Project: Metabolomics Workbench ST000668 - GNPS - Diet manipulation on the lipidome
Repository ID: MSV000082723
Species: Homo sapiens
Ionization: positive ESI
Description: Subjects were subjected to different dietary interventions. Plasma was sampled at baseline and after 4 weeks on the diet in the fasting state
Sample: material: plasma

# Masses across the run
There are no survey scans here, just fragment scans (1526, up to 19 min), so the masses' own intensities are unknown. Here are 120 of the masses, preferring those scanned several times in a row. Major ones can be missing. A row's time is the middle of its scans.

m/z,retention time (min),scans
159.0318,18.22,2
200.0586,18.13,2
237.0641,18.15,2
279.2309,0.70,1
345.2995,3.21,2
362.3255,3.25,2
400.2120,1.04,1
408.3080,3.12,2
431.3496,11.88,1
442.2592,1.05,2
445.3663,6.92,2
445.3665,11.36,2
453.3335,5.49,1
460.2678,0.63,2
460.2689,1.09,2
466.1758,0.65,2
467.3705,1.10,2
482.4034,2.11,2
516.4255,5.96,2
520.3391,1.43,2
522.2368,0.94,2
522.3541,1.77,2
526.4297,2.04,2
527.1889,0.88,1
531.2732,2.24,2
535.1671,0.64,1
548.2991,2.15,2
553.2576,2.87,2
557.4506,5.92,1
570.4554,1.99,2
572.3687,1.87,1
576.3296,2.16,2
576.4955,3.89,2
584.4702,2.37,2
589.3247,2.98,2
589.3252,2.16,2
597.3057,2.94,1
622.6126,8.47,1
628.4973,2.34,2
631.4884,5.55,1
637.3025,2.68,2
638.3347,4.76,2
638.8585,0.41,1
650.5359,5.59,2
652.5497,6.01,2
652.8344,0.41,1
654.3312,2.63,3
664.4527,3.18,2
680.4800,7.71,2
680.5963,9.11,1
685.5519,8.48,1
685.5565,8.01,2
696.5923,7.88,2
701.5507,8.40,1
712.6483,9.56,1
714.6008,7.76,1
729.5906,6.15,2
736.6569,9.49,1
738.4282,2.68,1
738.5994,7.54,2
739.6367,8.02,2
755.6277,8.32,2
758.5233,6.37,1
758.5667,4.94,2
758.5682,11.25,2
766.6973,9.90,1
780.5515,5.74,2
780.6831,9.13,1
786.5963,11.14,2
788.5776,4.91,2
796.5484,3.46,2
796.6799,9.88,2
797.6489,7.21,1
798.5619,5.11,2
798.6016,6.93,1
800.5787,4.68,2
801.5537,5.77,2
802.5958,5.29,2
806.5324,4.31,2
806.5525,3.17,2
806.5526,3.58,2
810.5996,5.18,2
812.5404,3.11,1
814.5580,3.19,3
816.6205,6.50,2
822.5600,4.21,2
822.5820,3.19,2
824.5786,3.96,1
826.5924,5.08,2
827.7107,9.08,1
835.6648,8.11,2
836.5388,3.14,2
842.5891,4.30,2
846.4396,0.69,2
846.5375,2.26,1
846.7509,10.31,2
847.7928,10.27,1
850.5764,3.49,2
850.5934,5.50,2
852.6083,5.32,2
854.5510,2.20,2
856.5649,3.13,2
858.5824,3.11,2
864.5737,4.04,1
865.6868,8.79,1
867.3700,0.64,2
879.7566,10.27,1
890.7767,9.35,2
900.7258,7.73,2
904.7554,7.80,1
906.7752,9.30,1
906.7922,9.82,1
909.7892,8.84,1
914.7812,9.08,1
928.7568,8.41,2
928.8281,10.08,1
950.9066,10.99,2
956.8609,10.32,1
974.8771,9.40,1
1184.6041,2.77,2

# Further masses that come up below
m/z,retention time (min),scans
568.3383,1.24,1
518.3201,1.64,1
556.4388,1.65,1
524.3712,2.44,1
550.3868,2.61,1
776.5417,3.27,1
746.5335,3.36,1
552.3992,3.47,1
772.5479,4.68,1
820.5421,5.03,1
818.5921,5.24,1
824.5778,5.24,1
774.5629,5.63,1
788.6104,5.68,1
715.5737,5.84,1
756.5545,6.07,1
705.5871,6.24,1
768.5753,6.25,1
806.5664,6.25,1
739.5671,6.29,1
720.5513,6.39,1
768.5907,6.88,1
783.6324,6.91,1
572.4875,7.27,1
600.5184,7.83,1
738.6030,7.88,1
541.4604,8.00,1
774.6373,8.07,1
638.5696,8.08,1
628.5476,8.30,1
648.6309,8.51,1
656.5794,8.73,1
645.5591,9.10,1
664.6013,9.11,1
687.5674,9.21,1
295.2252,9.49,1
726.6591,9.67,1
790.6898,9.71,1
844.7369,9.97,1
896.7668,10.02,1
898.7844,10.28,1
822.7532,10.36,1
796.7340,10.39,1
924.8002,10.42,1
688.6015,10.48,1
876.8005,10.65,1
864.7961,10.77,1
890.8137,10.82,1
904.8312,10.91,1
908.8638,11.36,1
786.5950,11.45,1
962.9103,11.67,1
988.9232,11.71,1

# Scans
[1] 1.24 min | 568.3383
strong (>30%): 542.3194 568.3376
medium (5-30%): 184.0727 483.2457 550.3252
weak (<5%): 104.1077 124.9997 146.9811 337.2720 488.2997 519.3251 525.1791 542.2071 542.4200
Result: Likely the lipid LPC 22:6 (C30H50NO7P, [M+H]+).
Fragment ions: 104.1077 C5H14NO+; 184.0727 C5H15NO4P+; 337.2720 C21H37O3+; 542.3194 C28H49NO7P+; 550.3252 C30H49NO6P+; 568.3376 precursor

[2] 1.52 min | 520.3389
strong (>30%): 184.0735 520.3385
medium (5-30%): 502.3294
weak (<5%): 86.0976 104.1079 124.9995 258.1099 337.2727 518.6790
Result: Level 3: LPC 18:2 | C26H50NO7P | [M+H]+. The chain is known only by its carbons and double bonds.
Fragment ions: 184.0735 C5H15NO4P+; 502.3294 C26H49NO6P+; 520.3385 precursor

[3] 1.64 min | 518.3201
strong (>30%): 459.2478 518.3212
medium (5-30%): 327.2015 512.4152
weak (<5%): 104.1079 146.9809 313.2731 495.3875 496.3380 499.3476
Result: Likely the lipid LPC 16:0 (C24H50NO7P, [M+Na]+).
Fragment ions: 146.9809 C2H5NaO4P+; 313.2731 C19H37O3+; 459.2478 C21H41NaO7P+; 518.3212 precursor

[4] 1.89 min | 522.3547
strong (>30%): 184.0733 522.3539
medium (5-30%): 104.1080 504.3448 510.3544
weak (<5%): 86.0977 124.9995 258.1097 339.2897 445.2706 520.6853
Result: lysophosphatidylcholine; LPC 18:1; C26H52NO7P; [M+H]+.
Fragment ions: 124.9995 C2H6O4P+; 184.0733 C5H15NO4P+; 339.2897 C21H39O3+; 504.3448 C26H51NO6P+; 522.3539 precursor

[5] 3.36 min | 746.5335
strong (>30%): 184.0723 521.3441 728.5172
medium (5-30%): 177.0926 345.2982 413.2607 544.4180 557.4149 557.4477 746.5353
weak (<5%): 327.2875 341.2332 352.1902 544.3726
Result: A weak lead: PC 32:2;O, C40H76NO9P, [M+H]+.
Fragment ions: 184.0723 C5H15NO4P+; 327.2875 C20H39O3+; 345.2982 C20H41O4+; 557.4149 C28H62O8P+; 728.5172 C40H75NO8P+; 746.5353 precursor

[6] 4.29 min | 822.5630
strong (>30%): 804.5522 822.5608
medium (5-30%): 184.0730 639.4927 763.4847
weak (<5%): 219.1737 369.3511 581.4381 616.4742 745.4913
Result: Likely the lipid PC 38:6;O (C46H80NO9P, [M+H]+).
Fragment ions: 184.0730 C5H15NO4P+; 219.1737 C15H23O+; 763.4847 C43H72O9P+; 804.5522 C46H79NO8P+; 822.5608 precursor

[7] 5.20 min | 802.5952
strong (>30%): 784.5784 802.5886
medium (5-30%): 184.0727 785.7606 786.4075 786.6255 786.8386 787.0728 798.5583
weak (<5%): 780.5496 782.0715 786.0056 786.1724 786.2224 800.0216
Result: A weak lead: PC 36:2;O, C44H84NO9P, [M+H]+. A better scan would help confirm this.
Fragment ions: 184.0727 C5H15NO4P+; 784.5784 C44H83NO8P+; 802.5886 precursor

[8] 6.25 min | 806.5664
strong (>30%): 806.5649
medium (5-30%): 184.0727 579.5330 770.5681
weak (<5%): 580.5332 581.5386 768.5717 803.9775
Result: Fragments are those of a phosphatidylcholine. Mass fits PC 38:6, C46H80NO8P, as [M+H]+. Only the total of carbons and double bonds is known.
Fragment ions: 184.0727 C5H15NO4P+; 579.5330 C37H71O4+; 806.5649 precursor

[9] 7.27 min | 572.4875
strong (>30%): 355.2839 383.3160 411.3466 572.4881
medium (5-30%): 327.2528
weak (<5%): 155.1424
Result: Lipid: TG 30:0 (C33H62O6, [M+NH4]+). Only the total of carbons and double bonds is known.
Fragment ions: 155.1424 C10H19O+; 327.2528 C19H35O4+; 355.2839 C21H39O4+; 383.3160 C23H43O4+; 411.3466 C25H47O4+; 572.4881 precursor

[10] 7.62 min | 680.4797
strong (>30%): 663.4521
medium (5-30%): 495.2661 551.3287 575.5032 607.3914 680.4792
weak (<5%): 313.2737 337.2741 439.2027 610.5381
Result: [M+NH4]+ of C42H63O4P, probably Tris(2,4-di-tert-butylphenyl)phosphate, CC(C)(C)c1ccc(OP(=O)(Oc2ccc(C(C)(C)C)cc2C(C)(C)C)Oc2ccc(C(C)(C)C)cc2C(C)(C)C)c(C(C)(C)C)c1. Likely class: Organic phosphoric acids and derivatives.
Candidates for C42H63O4P [M+NH4]+, with the chance of each: Tris(2,4-di-tert-butylphenyl)phosphate, CC(C)(C)c1ccc(OP(=O)(Oc2ccc(C(C)(C)C)cc2C(C)(C)C)Oc2ccc(C(C)(C)C)cc2C(C)(C)C)c(C(C)(C)C)c1 0.73; tris(3,5-ditert-butylphenyl) phosphate, CC(C)(C)c1cc(OP(=O)(Oc2cc(C(C)(C)C)cc(C(C)(C)C)c2)Oc2cc(C(C)(C)C)cc(C(C)(C)C)c2)cc(C(C)(C)C)c1 0.04; not listed 0.23
Fragment ions: 495.2661 C30H40O4P+; 551.3287 C34H48O4P+; 607.3914 C38H56O4P+; 663.4521 C42H64O4P+; 680.4792 precursor

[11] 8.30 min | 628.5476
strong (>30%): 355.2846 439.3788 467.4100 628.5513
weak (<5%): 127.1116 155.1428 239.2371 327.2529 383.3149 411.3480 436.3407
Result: Level 3: TG 34:0 | C37H70O6 | [M+NH4]+. Sum composition; the individual chains are not resolved.
Fragment ions: 355.2846 C21H39O4+; 383.3149 C23H43O4+; 411.3480 C25H47O4+; 439.3788 C27H51O4+; 467.4100 C29H55O4+

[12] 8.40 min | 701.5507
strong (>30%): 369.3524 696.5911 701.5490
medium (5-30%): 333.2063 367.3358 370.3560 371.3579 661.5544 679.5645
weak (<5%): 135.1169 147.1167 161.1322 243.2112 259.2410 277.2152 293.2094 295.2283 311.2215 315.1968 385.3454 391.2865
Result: Likely the lipid CE 18:3;O2 (C45H74O4, [M+Na]+). This ion alone may not settle the call.
Fragment ions: 161.1322 C12H17+; 333.2063 C20H29O4+; 367.3358 C27H43+; 369.3524 C27H45+; 701.5490 precursor

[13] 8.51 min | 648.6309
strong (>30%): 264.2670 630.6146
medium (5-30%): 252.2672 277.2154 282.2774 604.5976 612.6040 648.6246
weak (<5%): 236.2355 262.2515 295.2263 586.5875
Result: [M+H]+ of Cer 18:1;O2/24:1, C42H81NO3 (rule-based lipid annotation).
Fragment ions: 252.2672 C17H34N+; 264.2670 C18H34N+; 277.2154 C18H29O2+; 282.2774 C18H36NO+; 604.5976 C40H78NO2+; 612.6040 C42H78NO+; 630.6146 C42H80NO2+; 648.6246 precursor

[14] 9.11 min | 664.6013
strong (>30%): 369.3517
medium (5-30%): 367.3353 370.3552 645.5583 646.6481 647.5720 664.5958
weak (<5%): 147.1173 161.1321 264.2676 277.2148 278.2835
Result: Fragments are those of a cholesteryl ester. Mass fits CE 18:3, C45H74O2, as [M+NH4]+.
Fragment ions: 278.2835 C19H36N+; 367.3353 C27H43+; 369.3517 C27H45+; 647.5720 C45H75O2+; 664.5958 precursor

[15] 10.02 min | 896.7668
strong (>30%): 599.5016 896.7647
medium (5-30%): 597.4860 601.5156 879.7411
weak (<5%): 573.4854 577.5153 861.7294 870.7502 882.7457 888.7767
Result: [M+NH4]+ of TG 54:6, C57H98O6 (rule-based lipid annotation).
Fragment ions: 597.4860 C39H65O4+; 599.5016 C39H67O4+; 601.5156 C39H69O4+; 870.7502 C55H100NO6+; 879.7411 C57H99O6+; 896.7647 precursor

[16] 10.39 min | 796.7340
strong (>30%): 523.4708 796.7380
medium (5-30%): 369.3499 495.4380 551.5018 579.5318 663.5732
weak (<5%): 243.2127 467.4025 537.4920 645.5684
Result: Lipid: TG 46:0 (C49H94O6, [M+NH4]+). Sum composition; the individual chains are not resolved.
Fragment ions: 369.3499 C27H45+; 495.4380 C31H59O4+; 523.4708 C33H63O4+; 551.5018 C35H67O4+; 579.5318 C37H71O4+; 796.7380 precursor

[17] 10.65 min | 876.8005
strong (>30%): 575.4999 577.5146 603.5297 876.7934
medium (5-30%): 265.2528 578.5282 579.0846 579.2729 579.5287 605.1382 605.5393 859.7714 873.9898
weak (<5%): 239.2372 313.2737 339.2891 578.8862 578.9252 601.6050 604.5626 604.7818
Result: [M+NH4]+ of TG 52:2, C55H102O6 (rule-based lipid annotation). Sum composition; the individual chains are not resolved.
Fragment ions: 265.2528 C18H33O+; 575.4999 C37H67O4+; 577.5146 C37H69O4+; 603.5297 C39H71O4+; 605.5393 C38H71NO4+•; 859.7714 C55H103O6+; 876.7934 precursor

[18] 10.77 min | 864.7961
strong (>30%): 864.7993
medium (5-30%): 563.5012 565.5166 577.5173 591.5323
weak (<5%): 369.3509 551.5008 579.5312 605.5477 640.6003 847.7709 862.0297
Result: [M+NH4]+ of TG 51:1, C54H102O6 (rule-based lipid annotation).
Fragment ions: 369.3509 C27H45+; 563.5012 C36H67O4+; 565.5166 C36H69O4+; 577.5173 C37H69O4+; 579.5312 C37H71O4+; 591.5323 C38H71O4+; 605.5477 C39H73O4+; 864.7993 precursor

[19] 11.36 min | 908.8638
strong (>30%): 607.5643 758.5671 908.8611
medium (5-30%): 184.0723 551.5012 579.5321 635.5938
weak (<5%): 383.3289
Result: Level 3: TG 54:0 | C57H110O6 | [M+NH4]+.
Fragment ions: 383.3289 C27H43O+; 551.5012 C35H67O4+; 579.5321 C37H71O4+; 607.5643 C39H75O4+; 635.5938 C41H79O4+; 908.8611 precursor

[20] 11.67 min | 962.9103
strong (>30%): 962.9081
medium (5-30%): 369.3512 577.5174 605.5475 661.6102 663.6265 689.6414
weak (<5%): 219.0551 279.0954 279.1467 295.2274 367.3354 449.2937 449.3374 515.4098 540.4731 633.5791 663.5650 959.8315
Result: triacylglycerol; TG 58:1; C61H116O6; [M+NH4]+. Sum composition; the individual chains are not resolved.
Fragment ions: 369.3512 C27H45+; 577.5174 C37H69O4+; 605.5475 C39H73O4+; 661.6102 C43H81O4+; 663.6265 C43H83O4+; 689.6414 C45H85O4+; 962.9081 precursor

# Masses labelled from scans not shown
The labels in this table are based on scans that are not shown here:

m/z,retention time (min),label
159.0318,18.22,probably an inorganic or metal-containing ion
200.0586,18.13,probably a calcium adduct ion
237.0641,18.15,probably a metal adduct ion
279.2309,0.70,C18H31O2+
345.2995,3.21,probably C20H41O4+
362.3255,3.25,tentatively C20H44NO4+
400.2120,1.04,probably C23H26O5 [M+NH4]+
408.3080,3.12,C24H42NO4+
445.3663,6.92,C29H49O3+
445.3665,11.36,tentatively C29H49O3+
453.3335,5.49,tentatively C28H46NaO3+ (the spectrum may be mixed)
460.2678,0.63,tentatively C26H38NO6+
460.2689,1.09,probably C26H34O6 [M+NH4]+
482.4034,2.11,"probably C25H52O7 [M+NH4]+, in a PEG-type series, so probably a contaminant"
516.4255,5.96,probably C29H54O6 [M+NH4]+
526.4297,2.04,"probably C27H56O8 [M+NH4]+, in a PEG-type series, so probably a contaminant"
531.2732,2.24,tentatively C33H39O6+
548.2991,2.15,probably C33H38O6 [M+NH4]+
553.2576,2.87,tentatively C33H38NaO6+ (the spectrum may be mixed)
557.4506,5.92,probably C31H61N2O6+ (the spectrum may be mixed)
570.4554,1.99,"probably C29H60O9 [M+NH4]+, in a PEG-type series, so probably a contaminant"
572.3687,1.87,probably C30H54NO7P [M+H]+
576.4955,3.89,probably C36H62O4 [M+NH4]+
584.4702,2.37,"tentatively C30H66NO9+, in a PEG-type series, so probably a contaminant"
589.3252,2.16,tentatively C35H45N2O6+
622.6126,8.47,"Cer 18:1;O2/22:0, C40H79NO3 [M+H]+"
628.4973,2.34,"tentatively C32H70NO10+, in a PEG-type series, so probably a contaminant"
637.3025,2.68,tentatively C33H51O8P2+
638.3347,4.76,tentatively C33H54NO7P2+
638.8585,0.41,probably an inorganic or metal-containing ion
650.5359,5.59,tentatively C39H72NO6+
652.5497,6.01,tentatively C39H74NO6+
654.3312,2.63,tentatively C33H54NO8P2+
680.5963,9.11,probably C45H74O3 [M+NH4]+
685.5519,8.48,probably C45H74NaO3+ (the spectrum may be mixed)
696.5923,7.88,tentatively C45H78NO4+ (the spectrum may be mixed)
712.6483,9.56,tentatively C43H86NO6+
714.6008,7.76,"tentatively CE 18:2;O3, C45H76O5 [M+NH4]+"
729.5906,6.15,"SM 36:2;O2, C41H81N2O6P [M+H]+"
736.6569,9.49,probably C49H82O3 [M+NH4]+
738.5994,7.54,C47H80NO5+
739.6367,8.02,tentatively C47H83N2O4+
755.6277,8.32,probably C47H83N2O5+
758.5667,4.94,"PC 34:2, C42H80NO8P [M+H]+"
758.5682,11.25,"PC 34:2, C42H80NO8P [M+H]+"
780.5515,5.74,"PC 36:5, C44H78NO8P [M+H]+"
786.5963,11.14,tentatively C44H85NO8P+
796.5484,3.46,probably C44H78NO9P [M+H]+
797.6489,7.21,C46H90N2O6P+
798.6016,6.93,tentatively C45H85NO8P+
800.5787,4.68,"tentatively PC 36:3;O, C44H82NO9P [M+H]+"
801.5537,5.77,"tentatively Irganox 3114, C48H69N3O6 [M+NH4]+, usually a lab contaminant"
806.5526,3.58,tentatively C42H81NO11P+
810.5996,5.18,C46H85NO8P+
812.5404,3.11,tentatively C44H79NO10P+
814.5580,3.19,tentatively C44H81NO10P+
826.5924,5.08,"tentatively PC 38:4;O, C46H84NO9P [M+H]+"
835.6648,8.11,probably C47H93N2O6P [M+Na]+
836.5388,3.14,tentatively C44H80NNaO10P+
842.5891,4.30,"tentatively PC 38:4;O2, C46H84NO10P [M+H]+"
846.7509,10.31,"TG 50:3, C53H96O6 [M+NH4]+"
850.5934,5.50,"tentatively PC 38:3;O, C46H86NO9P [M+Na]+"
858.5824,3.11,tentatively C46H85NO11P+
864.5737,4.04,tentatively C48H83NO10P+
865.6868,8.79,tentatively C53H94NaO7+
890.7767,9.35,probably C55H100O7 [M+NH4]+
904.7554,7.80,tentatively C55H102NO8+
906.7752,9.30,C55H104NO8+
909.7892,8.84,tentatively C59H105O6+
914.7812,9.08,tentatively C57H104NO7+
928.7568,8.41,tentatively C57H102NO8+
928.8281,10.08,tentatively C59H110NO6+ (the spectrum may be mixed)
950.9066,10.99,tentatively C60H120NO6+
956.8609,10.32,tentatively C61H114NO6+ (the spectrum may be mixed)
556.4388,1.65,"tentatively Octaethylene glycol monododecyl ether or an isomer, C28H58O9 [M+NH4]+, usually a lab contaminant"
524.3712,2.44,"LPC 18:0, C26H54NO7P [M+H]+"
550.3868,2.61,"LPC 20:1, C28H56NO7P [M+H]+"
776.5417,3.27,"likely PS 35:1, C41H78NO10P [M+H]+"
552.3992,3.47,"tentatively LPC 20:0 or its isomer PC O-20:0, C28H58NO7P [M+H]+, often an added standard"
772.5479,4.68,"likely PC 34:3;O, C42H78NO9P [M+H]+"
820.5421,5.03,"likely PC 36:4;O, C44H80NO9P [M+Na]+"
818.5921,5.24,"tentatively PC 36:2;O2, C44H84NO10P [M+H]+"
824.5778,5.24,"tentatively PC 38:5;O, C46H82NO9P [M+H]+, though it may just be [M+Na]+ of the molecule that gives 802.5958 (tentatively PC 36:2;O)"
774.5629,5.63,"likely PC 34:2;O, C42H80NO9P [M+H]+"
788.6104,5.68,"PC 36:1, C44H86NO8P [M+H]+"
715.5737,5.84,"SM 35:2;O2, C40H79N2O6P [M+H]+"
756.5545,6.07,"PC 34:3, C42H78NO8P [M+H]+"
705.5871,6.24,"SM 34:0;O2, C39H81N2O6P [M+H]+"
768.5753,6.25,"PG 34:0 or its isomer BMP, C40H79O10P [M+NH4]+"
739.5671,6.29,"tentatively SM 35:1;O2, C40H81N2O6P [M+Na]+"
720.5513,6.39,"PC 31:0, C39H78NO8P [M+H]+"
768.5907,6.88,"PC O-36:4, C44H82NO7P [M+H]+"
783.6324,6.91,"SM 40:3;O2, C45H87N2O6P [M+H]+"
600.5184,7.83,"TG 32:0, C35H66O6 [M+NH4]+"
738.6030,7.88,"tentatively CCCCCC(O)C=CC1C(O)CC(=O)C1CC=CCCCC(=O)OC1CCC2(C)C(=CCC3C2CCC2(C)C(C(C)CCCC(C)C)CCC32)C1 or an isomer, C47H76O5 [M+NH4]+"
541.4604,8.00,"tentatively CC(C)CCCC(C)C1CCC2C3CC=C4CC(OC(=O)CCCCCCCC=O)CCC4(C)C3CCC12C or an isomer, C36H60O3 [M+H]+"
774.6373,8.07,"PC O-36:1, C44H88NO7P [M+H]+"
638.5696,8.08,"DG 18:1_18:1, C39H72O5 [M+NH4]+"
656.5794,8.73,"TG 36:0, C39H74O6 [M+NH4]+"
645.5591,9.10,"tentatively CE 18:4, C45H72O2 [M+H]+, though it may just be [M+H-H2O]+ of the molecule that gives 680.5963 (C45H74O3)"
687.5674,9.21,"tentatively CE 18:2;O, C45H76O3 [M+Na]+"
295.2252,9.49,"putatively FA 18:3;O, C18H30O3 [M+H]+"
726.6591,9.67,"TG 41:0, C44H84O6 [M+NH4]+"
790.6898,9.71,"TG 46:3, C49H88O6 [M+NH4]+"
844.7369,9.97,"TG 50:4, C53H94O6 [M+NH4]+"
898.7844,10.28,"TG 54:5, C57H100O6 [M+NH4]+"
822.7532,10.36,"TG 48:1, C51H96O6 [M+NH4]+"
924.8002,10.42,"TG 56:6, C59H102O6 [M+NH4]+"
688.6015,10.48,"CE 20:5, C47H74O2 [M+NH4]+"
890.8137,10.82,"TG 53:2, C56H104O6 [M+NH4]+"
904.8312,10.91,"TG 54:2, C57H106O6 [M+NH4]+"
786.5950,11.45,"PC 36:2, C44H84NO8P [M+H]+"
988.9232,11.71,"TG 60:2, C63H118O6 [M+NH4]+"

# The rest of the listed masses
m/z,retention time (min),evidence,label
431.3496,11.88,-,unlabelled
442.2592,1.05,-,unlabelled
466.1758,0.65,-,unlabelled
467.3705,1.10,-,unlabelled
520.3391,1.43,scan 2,"LPC 18:2, C26H50NO7P [M+H]+"
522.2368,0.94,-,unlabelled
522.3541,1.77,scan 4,"LPC 18:1, C26H52NO7P [M+H]+"
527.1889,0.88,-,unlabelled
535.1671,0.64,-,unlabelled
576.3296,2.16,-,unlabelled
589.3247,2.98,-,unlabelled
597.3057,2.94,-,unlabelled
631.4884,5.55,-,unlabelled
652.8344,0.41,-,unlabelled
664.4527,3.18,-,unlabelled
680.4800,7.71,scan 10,"likely Tris(2,4-di-tert-butylphenyl)phosphate, C42H63O4P [M+NH4]+, usually a lab contaminant"
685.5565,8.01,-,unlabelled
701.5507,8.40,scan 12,"likely CE 18:3;O2, C45H74O4 [M+Na]+"
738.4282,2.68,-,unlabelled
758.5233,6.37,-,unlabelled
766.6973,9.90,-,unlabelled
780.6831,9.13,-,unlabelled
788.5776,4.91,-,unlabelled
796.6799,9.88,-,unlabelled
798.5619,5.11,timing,probably [M+H]+ of the molecule that gives 820.5421 (likely PC 36:4;O)
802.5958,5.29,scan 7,"tentatively PC 36:2;O, C44H84NO9P [M+H]+"
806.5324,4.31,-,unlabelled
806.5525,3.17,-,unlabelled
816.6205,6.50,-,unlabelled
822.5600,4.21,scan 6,"likely PC 38:6;O, C46H80NO9P [M+H]+"
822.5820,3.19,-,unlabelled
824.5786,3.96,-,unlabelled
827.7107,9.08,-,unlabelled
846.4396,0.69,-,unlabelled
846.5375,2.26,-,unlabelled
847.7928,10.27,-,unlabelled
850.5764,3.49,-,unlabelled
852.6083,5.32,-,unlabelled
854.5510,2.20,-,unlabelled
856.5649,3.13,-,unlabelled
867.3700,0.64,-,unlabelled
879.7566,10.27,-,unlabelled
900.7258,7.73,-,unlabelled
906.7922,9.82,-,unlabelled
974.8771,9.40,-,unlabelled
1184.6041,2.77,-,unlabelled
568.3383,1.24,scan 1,"likely LPC 22:6, C30H50NO7P [M+H]+"
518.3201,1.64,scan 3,"likely LPC 16:0, C24H50NO7P [M+Na]+"
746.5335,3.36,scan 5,"tentatively PC 32:2;O, C40H76NO9P [M+H]+"
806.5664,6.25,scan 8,"PC 38:6, C46H80NO8P [M+H]+"
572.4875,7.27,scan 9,"TG 30:0, C33H62O6 [M+NH4]+"
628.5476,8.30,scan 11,"TG 34:0, C37H70O6 [M+NH4]+"
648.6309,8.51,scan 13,"Cer 18:1;O2/24:1, C42H81NO3 [M+H]+"
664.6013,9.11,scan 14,"CE 18:3, C45H74O2 [M+NH4]+"
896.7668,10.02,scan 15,"TG 54:6, C57H98O6 [M+NH4]+"
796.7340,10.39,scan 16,"TG 46:0, C49H94O6 [M+NH4]+"
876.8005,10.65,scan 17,"TG 52:2, C55H102O6 [M+NH4]+"
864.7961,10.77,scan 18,"TG 51:1, C54H102O6 [M+NH4]+"
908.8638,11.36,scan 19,"TG 54:0, C57H110O6 [M+NH4]+"
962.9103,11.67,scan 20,"TG 58:1, C61H116O6 [M+NH4]+"

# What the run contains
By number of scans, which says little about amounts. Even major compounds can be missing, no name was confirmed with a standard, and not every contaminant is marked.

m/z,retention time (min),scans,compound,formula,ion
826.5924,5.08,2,tentatively PC 38:4;O,C46H84NO9P,[M+H]+
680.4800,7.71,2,"likely Tris(2,4-di-tert-butylphenyl)phosphate, usually a lab contaminant",C42H63O4P,[M+NH4]+
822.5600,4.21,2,likely PC 38:6;O,C46H80NO9P,[M+H]+
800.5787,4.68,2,tentatively PC 36:3;O,C44H82NO9P,[M+H]+
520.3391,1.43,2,LPC 18:2,C26H50NO7P,[M+H]+
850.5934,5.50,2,tentatively PC 38:3;O,C46H86NO9P,[M+Na]+
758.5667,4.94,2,PC 34:2,C42H80NO8P,[M+H]+
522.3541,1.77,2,LPC 18:1,C26H52NO7P,[M+H]+
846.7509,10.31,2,TG 50:3,C53H96O6,[M+NH4]+
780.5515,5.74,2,PC 36:5,C44H78NO8P,[M+H]+
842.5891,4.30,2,tentatively PC 38:4;O2,C46H84NO10P,[M+H]+
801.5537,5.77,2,"tentatively Irganox 3114, usually a lab contaminant",C48H69N3O6,[M+NH4]+
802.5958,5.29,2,tentatively PC 36:2;O,C44H84NO9P,[M+H]+
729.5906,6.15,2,SM 36:2;O2,C41H81N2O6P,[M+H]+
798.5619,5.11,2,likely PC 36:4;O,C44H80NO9P,probably [M+H]+
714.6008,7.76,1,tentatively CE 18:2;O3,C45H76O5,[M+NH4]+
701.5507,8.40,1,likely CE 18:3;O2,C45H74O4,[M+Na]+
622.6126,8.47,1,Cer 18:1;O2/22:0,C40H79NO3,[M+H]+
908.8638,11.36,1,TG 54:0,C57H110O6,[M+NH4]+
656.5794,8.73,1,TG 36:0,C39H74O6,[M+NH4]+
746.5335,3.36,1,tentatively PC 32:2;O,C40H76NO9P,[M+H]+
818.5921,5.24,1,tentatively PC 36:2;O2,C44H84NO10P,[M+H]+
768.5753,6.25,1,PG 34:0 or its isomer BMP,C40H79O10P,[M+NH4]+
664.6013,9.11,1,CE 18:3,C45H74O2,[M+NH4]+
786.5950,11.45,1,PC 36:2,C44H84NO8P,[M+H]+
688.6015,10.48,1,CE 20:5,C47H74O2,[M+NH4]+
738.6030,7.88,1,tentatively CCCCCC(O)C=CC1C(O)CC(=O)C1CC=CCCCC(=O)OC1CCC2(C)C(=CCC3C2CCC2(C)C(C(C)CCCC(C)C)CCC32)C1 or an isomer,C47H76O5,[M+NH4]+
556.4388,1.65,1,"tentatively Octaethylene glycol monododecyl ether or an isomer, usually a lab contaminant",C28H58O9,[M+NH4]+
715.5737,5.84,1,SM 35:2;O2,C40H79N2O6P,[M+H]+
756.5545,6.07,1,PC 34:3,C42H78NO8P,[M+H]+
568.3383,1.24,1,likely LPC 22:6,C30H50NO7P,[M+H]+
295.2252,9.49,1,putatively FA 18:3;O,C18H30O3,[M+H]+
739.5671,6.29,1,tentatively SM 35:1;O2,C40H81N2O6P,[M+Na]+
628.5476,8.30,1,TG 34:0,C37H70O6,[M+NH4]+
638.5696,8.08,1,DG 18:1_18:1,C39H72O5,[M+NH4]+
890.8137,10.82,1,TG 53:2,C56H104O6,[M+NH4]+
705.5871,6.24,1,SM 34:0;O2,C39H81N2O6P,[M+H]+
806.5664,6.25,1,PC 38:6,C46H80NO8P,[M+H]+
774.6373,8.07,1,PC O-36:1,C44H88NO7P,[M+H]+
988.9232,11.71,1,TG 60:2,C63H118O6,[M+NH4]+
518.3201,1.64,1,likely LPC 16:0,C24H50NO7P,[M+Na]+
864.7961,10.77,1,TG 51:1,C54H102O6,[M+NH4]+
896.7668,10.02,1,TG 54:6,C57H98O6,[M+NH4]+
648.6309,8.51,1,Cer 18:1;O2/24:1,C42H81NO3,[M+H]+
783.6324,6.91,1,SM 40:3;O2,C45H87N2O6P,[M+H]+
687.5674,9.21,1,tentatively CE 18:2;O,C45H76O3,[M+Na]+
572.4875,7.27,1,TG 30:0,C33H62O6,[M+NH4]+
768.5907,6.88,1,PC O-36:4,C44H82NO7P,[M+H]+
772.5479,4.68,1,likely PC 34:3;O,C42H78NO9P,[M+H]+
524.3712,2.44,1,LPC 18:0,C26H54NO7P,[M+H]+
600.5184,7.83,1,TG 32:0,C35H66O6,[M+NH4]+
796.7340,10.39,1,TG 46:0,C49H94O6,[M+NH4]+
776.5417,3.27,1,likely PS 35:1,C41H78NO10P,[M+H]+
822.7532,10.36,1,TG 48:1,C51H96O6,[M+NH4]+
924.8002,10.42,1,TG 56:6,C59H102O6,[M+NH4]+
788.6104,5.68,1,PC 36:1,C44H86NO8P,[M+H]+
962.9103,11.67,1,TG 58:1,C61H116O6,[M+NH4]+
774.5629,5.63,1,likely PC 34:2;O,C42H80NO9P,[M+H]+
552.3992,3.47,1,"tentatively LPC 20:0 or its isomer PC O-20:0, often an added standard",C28H58NO7P,[M+H]+
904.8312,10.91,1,TG 54:2,C57H106O6,[M+NH4]+
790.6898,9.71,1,TG 46:3,C49H88O6,[M+NH4]+
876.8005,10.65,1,TG 52:2,C55H102O6,[M+NH4]+
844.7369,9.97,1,TG 50:4,C53H94O6,[M+NH4]+
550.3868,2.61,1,LPC 20:1,C28H56NO7P,[M+H]+
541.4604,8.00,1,tentatively CC(C)CCCC(C)C1CCC2C3CC=C4CC(OC(=O)CCCCCCCC=O)CCC4(C)C3CCC12C or an isomer,C36H60O3,[M+H]+
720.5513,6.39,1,PC 31:0,C39H78NO8P,[M+H]+
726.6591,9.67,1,TG 41:0,C44H84O6,[M+NH4]+
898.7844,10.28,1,TG 54:5,C57H100O6,[M+NH4]+